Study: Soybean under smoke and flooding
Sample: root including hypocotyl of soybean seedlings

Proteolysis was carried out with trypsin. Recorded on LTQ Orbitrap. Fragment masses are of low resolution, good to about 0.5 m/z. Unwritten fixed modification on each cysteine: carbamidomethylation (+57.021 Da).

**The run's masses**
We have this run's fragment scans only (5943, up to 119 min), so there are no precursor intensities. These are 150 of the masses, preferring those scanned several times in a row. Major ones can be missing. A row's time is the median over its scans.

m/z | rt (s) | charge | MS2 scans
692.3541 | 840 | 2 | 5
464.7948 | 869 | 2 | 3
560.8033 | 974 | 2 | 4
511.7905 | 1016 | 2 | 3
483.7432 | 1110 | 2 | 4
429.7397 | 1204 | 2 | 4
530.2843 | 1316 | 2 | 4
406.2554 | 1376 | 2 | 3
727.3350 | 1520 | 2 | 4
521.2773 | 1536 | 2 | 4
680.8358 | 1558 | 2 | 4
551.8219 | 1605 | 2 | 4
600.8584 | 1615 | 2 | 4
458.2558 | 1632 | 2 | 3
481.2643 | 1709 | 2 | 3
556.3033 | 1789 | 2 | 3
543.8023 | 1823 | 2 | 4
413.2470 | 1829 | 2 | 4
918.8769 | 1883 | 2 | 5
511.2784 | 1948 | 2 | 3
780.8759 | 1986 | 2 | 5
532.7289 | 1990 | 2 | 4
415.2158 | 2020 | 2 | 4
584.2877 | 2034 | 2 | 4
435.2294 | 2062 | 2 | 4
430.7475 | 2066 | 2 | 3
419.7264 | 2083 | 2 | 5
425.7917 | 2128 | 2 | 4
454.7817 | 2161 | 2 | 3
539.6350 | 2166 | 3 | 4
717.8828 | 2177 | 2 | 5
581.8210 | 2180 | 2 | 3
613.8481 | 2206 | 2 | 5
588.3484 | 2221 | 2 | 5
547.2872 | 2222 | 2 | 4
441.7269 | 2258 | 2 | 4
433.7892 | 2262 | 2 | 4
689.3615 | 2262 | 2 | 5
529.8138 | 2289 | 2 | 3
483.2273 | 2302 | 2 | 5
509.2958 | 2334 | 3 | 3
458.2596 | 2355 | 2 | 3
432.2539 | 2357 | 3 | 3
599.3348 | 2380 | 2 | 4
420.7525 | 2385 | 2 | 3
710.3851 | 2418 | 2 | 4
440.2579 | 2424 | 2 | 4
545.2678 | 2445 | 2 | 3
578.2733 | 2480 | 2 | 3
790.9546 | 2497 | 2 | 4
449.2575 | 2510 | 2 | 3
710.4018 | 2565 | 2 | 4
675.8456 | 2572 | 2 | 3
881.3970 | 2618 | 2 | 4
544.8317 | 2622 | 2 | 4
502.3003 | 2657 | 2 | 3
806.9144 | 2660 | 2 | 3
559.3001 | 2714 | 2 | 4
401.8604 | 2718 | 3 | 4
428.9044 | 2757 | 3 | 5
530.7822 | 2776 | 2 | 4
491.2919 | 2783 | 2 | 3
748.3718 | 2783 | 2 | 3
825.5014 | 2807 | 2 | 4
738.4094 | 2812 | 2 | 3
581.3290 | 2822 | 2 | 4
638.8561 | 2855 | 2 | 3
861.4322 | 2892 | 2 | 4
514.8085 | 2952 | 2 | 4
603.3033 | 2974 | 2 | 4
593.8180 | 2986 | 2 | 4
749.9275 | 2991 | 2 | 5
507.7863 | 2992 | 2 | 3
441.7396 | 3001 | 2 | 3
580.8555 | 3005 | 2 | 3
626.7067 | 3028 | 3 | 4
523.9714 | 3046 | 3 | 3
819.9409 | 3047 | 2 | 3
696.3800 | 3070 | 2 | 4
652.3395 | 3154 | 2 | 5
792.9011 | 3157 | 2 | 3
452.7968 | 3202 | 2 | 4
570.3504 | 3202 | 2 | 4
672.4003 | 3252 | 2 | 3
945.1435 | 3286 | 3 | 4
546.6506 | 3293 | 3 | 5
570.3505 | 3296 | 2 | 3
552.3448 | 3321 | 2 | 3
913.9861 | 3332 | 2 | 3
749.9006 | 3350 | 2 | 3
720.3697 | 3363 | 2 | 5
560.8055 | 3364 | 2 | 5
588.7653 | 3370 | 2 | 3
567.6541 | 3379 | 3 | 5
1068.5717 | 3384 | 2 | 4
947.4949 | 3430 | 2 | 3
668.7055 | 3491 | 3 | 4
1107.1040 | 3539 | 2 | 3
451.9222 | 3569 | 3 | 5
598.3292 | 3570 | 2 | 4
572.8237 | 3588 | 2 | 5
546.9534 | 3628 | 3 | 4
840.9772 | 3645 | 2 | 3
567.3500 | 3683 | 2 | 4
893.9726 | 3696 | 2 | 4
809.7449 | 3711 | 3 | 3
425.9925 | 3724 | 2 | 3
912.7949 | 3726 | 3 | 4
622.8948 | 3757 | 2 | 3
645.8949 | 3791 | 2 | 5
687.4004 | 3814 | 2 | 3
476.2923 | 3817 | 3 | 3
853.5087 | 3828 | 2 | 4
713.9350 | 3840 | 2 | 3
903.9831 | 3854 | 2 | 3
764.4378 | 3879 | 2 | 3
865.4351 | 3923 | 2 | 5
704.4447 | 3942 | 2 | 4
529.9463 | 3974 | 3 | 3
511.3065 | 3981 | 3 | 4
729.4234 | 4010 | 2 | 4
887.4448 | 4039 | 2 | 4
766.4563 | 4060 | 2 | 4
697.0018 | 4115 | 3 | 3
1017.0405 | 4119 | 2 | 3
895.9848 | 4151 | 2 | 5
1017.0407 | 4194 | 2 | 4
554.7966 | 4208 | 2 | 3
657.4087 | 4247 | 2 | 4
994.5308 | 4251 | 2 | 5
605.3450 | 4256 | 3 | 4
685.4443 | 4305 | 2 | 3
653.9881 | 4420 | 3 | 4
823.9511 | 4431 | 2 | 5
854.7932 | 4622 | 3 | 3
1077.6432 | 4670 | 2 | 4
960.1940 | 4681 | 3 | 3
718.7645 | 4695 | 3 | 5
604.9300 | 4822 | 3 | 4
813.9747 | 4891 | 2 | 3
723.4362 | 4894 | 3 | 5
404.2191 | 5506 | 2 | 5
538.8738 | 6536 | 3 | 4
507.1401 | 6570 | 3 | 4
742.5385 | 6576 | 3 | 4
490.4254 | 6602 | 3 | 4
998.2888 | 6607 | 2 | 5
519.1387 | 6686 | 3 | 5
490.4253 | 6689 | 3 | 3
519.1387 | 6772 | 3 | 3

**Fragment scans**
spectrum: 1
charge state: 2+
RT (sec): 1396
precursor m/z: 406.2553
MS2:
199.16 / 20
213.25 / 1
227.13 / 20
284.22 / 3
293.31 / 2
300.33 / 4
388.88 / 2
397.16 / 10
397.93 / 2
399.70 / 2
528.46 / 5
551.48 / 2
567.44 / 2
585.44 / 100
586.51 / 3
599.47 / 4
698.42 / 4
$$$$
Best match: LLGPGLNK - 95%
Labelled peaks:
  585.44 y6
  227.13 b2
  199.16 a2
  397.16 parent-H2O++
  528.46 y5
  698.42 y7
  284.22 b3
  586.51 y6 isotope
  293.31 y6++
  551.48 b6

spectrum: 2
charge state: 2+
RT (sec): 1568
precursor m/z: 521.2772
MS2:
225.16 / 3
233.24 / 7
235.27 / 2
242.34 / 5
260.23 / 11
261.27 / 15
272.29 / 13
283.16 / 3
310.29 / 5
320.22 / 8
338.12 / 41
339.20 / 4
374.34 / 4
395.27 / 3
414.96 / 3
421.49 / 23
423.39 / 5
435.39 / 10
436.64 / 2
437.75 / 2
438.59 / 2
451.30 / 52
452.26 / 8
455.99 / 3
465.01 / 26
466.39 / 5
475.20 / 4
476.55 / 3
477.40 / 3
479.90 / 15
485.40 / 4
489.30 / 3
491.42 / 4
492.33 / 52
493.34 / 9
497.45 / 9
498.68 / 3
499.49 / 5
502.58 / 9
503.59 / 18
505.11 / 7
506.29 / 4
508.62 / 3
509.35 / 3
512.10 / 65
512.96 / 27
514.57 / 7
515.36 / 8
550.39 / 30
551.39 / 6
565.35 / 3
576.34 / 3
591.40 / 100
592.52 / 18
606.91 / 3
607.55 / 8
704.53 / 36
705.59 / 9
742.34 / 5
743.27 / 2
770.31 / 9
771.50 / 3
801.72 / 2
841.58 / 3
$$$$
Best match: [Acetyl]-ASHIVGYPR - 99%
Labelled peaks:
  591.40 y5
  512.10 parent-H2O++
  492.33 y4
  451.30 b4
  338.12 b3
  704.53 y6
  550.39 b5
  465.01 y8++
  421.49 y7++
  592.52 y5 isotope
  272.29 y2
  435.39 y3
  705.59 y6 isotope
  493.34 y4 isotope
  452.26 b4 isotope
  320.22 b3-H2O
  551.39 b5 isotope
  310.29 a3
  841.58 y7

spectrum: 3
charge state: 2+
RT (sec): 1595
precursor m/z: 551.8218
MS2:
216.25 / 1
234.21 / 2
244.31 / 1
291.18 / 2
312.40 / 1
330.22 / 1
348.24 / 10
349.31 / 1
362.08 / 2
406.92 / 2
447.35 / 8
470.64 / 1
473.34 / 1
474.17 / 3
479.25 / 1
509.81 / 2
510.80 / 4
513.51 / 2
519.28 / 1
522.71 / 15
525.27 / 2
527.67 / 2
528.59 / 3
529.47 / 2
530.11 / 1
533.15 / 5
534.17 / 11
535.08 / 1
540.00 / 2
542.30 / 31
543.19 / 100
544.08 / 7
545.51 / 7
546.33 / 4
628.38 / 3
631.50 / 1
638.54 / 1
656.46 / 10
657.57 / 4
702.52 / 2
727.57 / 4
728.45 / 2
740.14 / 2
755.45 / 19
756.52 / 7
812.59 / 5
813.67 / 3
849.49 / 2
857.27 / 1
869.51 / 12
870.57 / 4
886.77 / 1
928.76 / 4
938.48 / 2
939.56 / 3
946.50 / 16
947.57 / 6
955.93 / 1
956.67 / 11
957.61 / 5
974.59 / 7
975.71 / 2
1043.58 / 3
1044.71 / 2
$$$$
Best match: RPFAAIVGGSK - 99%
Labelled peaks:
  543.19 parent-H2O++
  755.45 b7
  946.50 y10
  869.51 b9
  956.67 b10
  656.46 b6
  348.24 y4
  447.35 y5
  756.52 b7 isotope
  947.57 y10 isotope
  957.61 b10 isotope
  812.59 b8
  870.57 b9 isotope
  657.57 b6 isotope
  727.57 a7
  813.67 b8 isotope
  939.56 b10-NH3
  938.48 b10-H2O
  234.21 y2
  525.27 b5-H2O
  849.49 y9
  702.52 y8

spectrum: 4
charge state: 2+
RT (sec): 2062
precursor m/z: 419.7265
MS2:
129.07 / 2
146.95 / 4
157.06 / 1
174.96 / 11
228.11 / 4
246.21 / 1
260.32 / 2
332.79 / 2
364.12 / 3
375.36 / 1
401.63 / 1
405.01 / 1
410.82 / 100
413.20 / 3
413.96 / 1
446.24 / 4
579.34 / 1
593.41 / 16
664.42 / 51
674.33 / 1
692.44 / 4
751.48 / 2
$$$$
Best match: SSAFWLK - 99%
Labelled peaks:
  410.82 parent-H2O++
  664.42 y5
  593.41 y4
  174.96 b2
  692.44 b6
  228.11 b3-H2O
  446.24 y3
  332.79 y5++
  246.21 b3
  579.34 b5

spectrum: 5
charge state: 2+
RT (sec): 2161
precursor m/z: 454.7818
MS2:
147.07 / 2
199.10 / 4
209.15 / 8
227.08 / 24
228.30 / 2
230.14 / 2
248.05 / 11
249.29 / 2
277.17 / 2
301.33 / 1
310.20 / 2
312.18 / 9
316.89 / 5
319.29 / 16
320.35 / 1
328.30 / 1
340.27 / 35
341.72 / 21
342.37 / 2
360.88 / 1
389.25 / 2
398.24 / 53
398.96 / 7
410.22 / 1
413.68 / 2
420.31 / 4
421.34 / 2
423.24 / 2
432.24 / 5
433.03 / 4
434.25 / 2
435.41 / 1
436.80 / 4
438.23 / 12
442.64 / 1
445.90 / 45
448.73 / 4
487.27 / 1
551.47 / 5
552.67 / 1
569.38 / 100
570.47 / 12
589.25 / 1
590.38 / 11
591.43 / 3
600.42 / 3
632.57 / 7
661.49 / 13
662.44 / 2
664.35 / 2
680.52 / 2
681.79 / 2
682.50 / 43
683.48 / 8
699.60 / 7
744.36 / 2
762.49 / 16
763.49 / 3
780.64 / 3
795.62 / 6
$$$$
Best match: [Acetyl]-ALILHATK - 99%
Labelled peaks:
  569.38 y5
  398.24 y7++
  445.90 parent-H2O++
  682.50 y6
  340.27 b3
  227.08 b2
  341.72 y6++
  319.29 y3
  762.49 b7
  661.49 b6
  570.47 y5 isotope
  438.23 y4-H2O
  590.38 b5
  248.05 y2
  312.18 a3
  683.48 y6 isotope
  209.15 b2-H2O
  795.62 y7
  551.47 y5-H2O
  199.10 a2
  763.49 b7 isotope
  591.43 b5 isotope
  662.44 b6 isotope
  552.67 y5-H2O isotope

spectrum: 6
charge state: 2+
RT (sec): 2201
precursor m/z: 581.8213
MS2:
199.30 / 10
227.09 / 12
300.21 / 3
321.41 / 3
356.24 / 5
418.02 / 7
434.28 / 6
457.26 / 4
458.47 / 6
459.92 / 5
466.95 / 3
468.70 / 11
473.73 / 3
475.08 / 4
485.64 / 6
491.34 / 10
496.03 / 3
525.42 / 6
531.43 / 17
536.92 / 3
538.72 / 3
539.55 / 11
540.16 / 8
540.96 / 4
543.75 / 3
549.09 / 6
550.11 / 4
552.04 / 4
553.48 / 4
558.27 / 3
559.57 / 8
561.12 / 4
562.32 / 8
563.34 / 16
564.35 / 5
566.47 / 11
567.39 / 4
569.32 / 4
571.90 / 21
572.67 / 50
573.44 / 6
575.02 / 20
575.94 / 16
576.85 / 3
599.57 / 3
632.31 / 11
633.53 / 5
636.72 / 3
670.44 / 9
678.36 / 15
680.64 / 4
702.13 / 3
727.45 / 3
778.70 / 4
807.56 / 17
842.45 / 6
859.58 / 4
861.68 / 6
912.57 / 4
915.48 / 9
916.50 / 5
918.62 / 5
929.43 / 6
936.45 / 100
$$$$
Best match: IIEEFPLSSK - 99%
Labelled peaks:
  936.45 y8
  572.67 parent-H2O++
  531.43 y5
  807.56 y7
  678.36 y6
  227.09 b2
  468.70 y8++
  632.31 b5
  199.30 a2
  842.45 b7
  434.28 y4
  929.43 b8
  356.24 b3
  457.26 a4

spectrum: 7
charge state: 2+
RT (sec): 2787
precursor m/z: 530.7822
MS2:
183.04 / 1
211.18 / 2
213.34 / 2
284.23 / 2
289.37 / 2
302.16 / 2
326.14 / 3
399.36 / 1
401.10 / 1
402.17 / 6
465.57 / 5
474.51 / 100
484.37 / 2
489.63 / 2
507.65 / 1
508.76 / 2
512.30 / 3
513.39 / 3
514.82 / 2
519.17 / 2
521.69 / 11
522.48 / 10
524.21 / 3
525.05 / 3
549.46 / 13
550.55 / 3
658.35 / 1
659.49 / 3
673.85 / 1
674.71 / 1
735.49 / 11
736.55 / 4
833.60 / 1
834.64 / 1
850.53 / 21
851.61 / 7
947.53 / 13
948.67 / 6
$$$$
Best match: IPDWFLNR - 99%
Labelled peaks:
  474.51 y7++
  850.53 y6
  549.46 y4
  947.53 y7
  735.49 y5
  521.69 parent-H2O++
  851.61 y6 isotope
  948.67 y7 isotope
  402.17 y3
  736.55 y5 isotope
  512.30 b4
  550.55 y4 isotope
  326.14 b3
  659.49 b5
  484.37 a4
  289.37 y2
  211.18 b2

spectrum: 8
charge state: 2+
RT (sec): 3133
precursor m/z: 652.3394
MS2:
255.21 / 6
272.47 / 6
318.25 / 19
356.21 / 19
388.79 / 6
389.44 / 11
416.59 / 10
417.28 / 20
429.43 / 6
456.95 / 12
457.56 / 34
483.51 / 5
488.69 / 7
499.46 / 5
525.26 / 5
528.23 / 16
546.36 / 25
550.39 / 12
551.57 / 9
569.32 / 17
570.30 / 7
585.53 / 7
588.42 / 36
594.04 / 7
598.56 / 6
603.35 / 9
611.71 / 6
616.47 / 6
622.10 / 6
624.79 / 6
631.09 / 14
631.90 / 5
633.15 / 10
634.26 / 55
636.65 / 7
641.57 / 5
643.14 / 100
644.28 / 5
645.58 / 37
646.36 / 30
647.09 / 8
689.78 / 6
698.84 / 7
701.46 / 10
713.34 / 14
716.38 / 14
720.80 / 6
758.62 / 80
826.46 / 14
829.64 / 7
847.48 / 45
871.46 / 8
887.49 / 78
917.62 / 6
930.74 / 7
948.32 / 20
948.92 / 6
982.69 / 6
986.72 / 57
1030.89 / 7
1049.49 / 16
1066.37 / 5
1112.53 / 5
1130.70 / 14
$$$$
Best match: FGIVEGLMTTVH - 99%
Labelled peaks:
  643.14 parent-H2O++
  758.62 y7
  887.49 y8
  986.72 y9
  847.48 b8
  588.42 y5
  457.56 y4
  546.36 b5
  417.28 b4
  948.32 b9
  318.25 b3
  356.21 y3
  1049.49 b10
  528.23 b5-H2O
  716.38 b7
  1130.70 b11-H2O
  550.39 y10++
  389.44 a4
  701.46 y6
  603.35 b6
  255.21 y2

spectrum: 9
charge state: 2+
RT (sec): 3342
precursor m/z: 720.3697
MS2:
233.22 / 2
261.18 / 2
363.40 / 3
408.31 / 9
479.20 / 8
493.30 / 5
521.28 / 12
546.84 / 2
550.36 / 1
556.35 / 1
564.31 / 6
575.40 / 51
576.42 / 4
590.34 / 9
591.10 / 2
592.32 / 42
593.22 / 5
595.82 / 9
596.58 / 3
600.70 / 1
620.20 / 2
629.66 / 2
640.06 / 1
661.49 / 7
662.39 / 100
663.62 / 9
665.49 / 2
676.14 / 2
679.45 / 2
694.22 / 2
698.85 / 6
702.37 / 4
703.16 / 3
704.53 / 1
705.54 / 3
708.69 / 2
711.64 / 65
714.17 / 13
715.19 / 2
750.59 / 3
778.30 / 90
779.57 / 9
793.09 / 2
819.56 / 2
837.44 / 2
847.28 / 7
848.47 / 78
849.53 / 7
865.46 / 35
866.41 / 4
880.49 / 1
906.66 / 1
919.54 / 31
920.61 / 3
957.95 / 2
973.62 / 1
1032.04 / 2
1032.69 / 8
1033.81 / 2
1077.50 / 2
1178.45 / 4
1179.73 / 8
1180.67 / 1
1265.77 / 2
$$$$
Best match: IFFIAWSPDTSR - 99%
Labelled peaks:
  662.39 y6
  778.30 b6
  848.47 y7
  711.64 parent-H2O++
  575.40 y5
  592.32 b5
  865.46 b7
  919.54 y8
  521.28 b4
  590.34 y10++
  408.31 b3
  1032.69 y9
  1179.73 y10
  849.53 y7 isotope
  564.31 a5
  593.22 b5 isotope
  493.30 a4
  576.42 y5 isotope
  866.41 b7 isotope
  363.40 y3
  920.61 y8 isotope
  750.59 a6
  837.44 a7
  1265.77 b11
  1077.50 b9
  233.22 a2
  1033.81 y9 isotope
  1180.67 y10 isotope

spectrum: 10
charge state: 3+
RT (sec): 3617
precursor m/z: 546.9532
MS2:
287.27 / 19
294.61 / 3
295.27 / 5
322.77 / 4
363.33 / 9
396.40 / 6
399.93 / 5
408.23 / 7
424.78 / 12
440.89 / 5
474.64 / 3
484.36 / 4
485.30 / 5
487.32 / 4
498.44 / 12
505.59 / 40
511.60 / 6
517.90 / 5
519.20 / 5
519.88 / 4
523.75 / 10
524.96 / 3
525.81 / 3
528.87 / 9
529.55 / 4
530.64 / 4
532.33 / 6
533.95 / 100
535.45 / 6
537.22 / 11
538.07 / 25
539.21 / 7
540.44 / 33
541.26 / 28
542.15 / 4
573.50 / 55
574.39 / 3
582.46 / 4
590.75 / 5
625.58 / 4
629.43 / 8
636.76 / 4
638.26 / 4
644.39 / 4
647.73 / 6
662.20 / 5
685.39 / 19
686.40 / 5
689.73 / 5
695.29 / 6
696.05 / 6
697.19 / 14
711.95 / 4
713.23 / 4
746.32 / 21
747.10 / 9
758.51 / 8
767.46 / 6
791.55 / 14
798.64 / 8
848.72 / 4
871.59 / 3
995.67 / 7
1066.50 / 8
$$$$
Best match: LHFFM[Oxidation]VGFAPLTSR - 98%
Labelled peaks:
  533.95 b9++
  573.50 y5
  287.27 y5++
  791.55 b6 or y7
  498.44 b8++
  424.78 y8++ or b7++
  363.33 y3
  1066.50 b9
  995.67 b8
  582.46 b10++
  574.39 y5 isotope

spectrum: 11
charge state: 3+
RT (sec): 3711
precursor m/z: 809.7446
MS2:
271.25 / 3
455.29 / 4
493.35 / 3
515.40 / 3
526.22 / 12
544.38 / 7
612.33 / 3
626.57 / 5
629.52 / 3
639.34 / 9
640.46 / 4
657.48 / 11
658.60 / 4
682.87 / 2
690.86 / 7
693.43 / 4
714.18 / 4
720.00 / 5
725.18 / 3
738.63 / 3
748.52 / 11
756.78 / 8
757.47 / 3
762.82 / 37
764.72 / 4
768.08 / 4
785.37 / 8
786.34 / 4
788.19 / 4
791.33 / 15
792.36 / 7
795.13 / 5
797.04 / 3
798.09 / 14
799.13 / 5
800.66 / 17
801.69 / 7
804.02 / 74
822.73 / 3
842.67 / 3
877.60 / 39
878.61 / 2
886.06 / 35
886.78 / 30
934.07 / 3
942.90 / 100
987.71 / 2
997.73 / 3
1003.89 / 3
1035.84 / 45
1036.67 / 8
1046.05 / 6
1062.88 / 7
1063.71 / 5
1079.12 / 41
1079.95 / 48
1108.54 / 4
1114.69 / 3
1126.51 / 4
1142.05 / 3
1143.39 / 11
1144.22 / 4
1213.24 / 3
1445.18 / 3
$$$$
Best match: AAGASWIQFDEPTLVLDLESHK - 90%
Labelled peaks:
  942.90 y16++
  804.02 parent-H2O+++
  1035.84 y17++
  1079.12 y18++
  762.82 y20+++
  886.06 y15++
  526.22 b6-H2O
  748.52 y13++
  1143.39 y20++
  657.48 b7
  639.34 b7-H2O
  785.37 b8
  544.38 b6
  626.57 y11++
  640.46 b7-H2O isotope
  658.60 b7 isotope
  786.34 b8 isotope
  271.25 b4
  1114.69 y19++

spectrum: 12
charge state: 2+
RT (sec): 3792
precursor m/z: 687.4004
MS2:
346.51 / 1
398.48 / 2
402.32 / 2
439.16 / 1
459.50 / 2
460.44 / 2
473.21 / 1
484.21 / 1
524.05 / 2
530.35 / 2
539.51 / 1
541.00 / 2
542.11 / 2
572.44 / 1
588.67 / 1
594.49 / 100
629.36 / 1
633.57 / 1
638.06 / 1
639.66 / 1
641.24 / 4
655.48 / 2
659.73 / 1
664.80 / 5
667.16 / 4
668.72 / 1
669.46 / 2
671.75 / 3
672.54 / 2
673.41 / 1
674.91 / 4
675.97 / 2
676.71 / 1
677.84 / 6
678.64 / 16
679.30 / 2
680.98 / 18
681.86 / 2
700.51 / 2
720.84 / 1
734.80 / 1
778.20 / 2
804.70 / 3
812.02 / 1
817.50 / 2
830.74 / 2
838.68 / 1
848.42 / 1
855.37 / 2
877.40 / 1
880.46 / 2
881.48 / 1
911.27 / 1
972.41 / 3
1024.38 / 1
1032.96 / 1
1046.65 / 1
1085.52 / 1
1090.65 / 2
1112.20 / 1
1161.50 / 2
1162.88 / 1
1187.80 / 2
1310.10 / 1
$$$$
Best match: VSPPLFFLALNR - 99%
Labelled peaks:
  594.49 y10++
  678.64 parent-H2O++
  641.24 b6
  972.41 b9
  1090.65 y9
  402.32 y3
  1187.80 y10

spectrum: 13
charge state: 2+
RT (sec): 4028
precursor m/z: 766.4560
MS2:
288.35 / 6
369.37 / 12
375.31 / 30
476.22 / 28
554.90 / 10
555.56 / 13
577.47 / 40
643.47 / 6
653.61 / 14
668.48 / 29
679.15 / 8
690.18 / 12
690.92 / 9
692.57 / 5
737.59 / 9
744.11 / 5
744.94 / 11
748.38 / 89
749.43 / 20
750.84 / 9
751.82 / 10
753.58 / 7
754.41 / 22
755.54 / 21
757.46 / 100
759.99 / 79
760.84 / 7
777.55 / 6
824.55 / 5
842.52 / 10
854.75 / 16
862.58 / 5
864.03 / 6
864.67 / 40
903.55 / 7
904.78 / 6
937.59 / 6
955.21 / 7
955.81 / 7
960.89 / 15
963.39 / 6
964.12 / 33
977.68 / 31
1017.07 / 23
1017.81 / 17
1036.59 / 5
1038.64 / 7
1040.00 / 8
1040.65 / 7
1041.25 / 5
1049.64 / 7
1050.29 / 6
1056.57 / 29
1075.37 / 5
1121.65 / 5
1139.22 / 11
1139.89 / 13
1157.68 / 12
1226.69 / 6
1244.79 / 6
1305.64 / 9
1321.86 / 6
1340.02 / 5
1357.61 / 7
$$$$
Best match: LISQIISSLTTSLR - 99%
Labelled peaks:
  757.46 parent-H2O++
  864.67 y8
  577.47 y5
  977.68 y9
  375.31 y3
  668.48 b6
  1056.57 b10
  476.22 y4
  653.61 y12++
  1139.89 b11-H2O
  555.56 b5
  1157.68 b11
  690.18 y6
  842.52 b8
  1305.64 y12
  737.59 b7-H2O
  955.81 b9
  1038.64 b10-H2O
  777.55 y7
  937.59 b9-H2O
  288.35 y2
  1226.69 b12-H2O
  1244.79 b12
  824.55 b8-H2O
  1340.02 b13-H2O

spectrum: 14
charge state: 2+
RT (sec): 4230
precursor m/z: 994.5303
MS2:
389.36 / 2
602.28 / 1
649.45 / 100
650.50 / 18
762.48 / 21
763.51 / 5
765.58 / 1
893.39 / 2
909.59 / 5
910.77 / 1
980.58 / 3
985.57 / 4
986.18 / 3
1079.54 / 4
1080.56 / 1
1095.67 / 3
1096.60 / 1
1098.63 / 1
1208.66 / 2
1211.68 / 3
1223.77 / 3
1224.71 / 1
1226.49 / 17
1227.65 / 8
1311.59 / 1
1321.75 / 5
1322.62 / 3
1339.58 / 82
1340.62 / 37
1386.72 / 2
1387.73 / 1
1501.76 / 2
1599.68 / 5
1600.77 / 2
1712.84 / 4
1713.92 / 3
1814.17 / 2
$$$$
Best match: LFILDYQDAFIPYLTR - 99%
Labelled peaks:
  649.45 y5
  1339.58 b11
  1340.62 b11 isotope
  762.48 y6
  650.50 y5 isotope
  1226.49 b10
  1227.65 b10 isotope
  909.59 y7
  763.51 y6 isotope
  1321.75 b11-H2O
  1599.68 b13
  985.57 parent-H2O++
  1712.84 b14
  1079.54 b9
  1223.77 y10
  1095.67 y9
  1713.92 b14 isotope
  1600.77 b13 isotope
  1386.72 y11
  1814.17 b15
  389.36 y3
  1208.66 b10-H2O
  910.77 y7 isotope
  1080.56 b9 isotope
  1096.60 y9 isotope
  1224.71 y10 isotope
  1387.73 y11 isotope

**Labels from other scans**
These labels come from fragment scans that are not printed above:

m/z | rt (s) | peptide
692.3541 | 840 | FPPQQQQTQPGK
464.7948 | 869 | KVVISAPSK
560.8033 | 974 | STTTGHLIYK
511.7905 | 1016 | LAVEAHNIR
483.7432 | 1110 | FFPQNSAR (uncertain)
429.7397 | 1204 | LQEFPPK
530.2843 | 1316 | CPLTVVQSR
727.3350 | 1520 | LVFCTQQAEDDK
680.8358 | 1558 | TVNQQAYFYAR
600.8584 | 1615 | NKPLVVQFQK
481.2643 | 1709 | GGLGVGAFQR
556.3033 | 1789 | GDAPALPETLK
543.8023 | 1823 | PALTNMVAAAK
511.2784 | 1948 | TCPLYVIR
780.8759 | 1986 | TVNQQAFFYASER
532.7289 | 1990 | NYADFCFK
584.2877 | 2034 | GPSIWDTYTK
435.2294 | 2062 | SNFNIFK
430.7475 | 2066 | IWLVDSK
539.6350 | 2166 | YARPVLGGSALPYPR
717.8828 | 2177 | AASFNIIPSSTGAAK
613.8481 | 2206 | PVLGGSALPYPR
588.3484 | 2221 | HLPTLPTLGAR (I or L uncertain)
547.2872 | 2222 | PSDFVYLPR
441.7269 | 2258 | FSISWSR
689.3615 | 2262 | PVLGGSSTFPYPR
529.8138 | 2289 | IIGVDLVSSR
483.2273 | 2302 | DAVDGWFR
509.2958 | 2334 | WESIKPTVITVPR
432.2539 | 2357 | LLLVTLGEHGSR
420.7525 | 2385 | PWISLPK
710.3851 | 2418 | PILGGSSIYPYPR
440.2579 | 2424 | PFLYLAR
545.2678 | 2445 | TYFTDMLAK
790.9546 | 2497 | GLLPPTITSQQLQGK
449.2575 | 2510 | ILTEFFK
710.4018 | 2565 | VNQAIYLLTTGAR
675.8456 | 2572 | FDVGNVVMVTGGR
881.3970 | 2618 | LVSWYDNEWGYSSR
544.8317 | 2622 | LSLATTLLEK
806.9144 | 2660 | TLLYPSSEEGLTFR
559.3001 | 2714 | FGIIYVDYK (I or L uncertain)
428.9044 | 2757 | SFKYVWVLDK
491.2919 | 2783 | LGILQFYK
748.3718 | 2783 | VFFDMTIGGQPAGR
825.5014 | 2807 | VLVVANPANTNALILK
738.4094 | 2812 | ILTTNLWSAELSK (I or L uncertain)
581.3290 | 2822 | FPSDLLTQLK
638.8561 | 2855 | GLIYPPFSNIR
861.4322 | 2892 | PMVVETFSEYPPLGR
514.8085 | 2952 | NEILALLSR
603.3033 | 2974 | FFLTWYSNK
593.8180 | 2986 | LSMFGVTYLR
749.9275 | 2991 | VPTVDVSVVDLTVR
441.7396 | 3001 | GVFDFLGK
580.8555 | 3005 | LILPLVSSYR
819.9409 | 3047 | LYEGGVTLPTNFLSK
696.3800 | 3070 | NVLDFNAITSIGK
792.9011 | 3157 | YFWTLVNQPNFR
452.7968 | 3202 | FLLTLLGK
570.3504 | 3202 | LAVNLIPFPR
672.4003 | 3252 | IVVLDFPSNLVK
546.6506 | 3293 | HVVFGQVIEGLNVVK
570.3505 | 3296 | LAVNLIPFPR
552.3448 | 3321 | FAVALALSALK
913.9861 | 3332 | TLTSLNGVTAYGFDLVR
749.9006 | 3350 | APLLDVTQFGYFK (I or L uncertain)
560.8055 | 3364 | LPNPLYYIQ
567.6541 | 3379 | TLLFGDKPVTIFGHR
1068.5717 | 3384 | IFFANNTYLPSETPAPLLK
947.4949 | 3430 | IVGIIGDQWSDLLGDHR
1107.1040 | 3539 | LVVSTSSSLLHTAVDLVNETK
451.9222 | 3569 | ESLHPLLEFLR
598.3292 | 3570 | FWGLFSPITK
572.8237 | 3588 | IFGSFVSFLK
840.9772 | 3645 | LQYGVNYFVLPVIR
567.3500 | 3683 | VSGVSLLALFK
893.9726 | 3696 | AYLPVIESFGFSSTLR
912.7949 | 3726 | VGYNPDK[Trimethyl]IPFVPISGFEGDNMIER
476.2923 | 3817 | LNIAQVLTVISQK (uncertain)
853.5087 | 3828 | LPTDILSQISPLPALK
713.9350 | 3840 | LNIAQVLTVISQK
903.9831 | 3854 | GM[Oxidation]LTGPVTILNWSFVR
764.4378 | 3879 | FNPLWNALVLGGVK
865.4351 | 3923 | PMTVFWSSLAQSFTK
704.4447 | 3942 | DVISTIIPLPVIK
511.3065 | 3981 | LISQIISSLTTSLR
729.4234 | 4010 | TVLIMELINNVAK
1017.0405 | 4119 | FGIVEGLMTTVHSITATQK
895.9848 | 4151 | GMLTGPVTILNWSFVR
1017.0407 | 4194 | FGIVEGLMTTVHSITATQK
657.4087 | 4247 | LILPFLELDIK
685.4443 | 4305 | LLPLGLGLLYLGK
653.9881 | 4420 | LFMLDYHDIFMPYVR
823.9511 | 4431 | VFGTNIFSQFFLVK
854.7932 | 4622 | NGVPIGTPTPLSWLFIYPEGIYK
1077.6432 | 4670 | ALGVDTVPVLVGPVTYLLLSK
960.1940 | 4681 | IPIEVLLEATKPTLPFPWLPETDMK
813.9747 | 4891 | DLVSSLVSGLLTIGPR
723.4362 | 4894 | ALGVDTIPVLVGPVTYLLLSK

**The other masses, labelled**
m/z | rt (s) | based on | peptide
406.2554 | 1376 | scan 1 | LLGPGLNK
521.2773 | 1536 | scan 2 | [Acetyl]-ASHIVGYPR
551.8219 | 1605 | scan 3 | RPFAAIVGGSK
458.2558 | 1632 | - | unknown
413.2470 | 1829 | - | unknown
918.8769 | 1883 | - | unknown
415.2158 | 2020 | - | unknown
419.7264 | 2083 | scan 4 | SSAFWLK
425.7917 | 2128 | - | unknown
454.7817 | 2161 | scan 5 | [Acetyl]-ALILHATK
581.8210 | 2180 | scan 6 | IIEEFPLSSK
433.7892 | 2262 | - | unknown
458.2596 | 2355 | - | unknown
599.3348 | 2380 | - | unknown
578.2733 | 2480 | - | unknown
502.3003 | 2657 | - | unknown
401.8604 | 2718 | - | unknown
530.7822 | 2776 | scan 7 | IPDWFLNR
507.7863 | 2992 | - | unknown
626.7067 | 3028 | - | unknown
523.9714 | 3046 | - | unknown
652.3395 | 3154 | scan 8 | FGIVEGLMTTVH
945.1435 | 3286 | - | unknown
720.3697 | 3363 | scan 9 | IFFIAWSPDTSR
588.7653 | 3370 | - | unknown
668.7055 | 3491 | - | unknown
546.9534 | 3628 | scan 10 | LHFFM[Oxidation]VGFAPLTSR
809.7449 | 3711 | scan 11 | AAGASWIQFDEPTLVLDLESHK
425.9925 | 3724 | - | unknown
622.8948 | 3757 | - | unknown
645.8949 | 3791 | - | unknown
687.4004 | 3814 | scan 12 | VSPPLFFLALNR
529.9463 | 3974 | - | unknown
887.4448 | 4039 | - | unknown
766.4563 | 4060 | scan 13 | LISQIISSLTTSLR
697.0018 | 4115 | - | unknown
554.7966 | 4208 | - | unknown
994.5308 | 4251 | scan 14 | LFILDYQDAFIPYLTR
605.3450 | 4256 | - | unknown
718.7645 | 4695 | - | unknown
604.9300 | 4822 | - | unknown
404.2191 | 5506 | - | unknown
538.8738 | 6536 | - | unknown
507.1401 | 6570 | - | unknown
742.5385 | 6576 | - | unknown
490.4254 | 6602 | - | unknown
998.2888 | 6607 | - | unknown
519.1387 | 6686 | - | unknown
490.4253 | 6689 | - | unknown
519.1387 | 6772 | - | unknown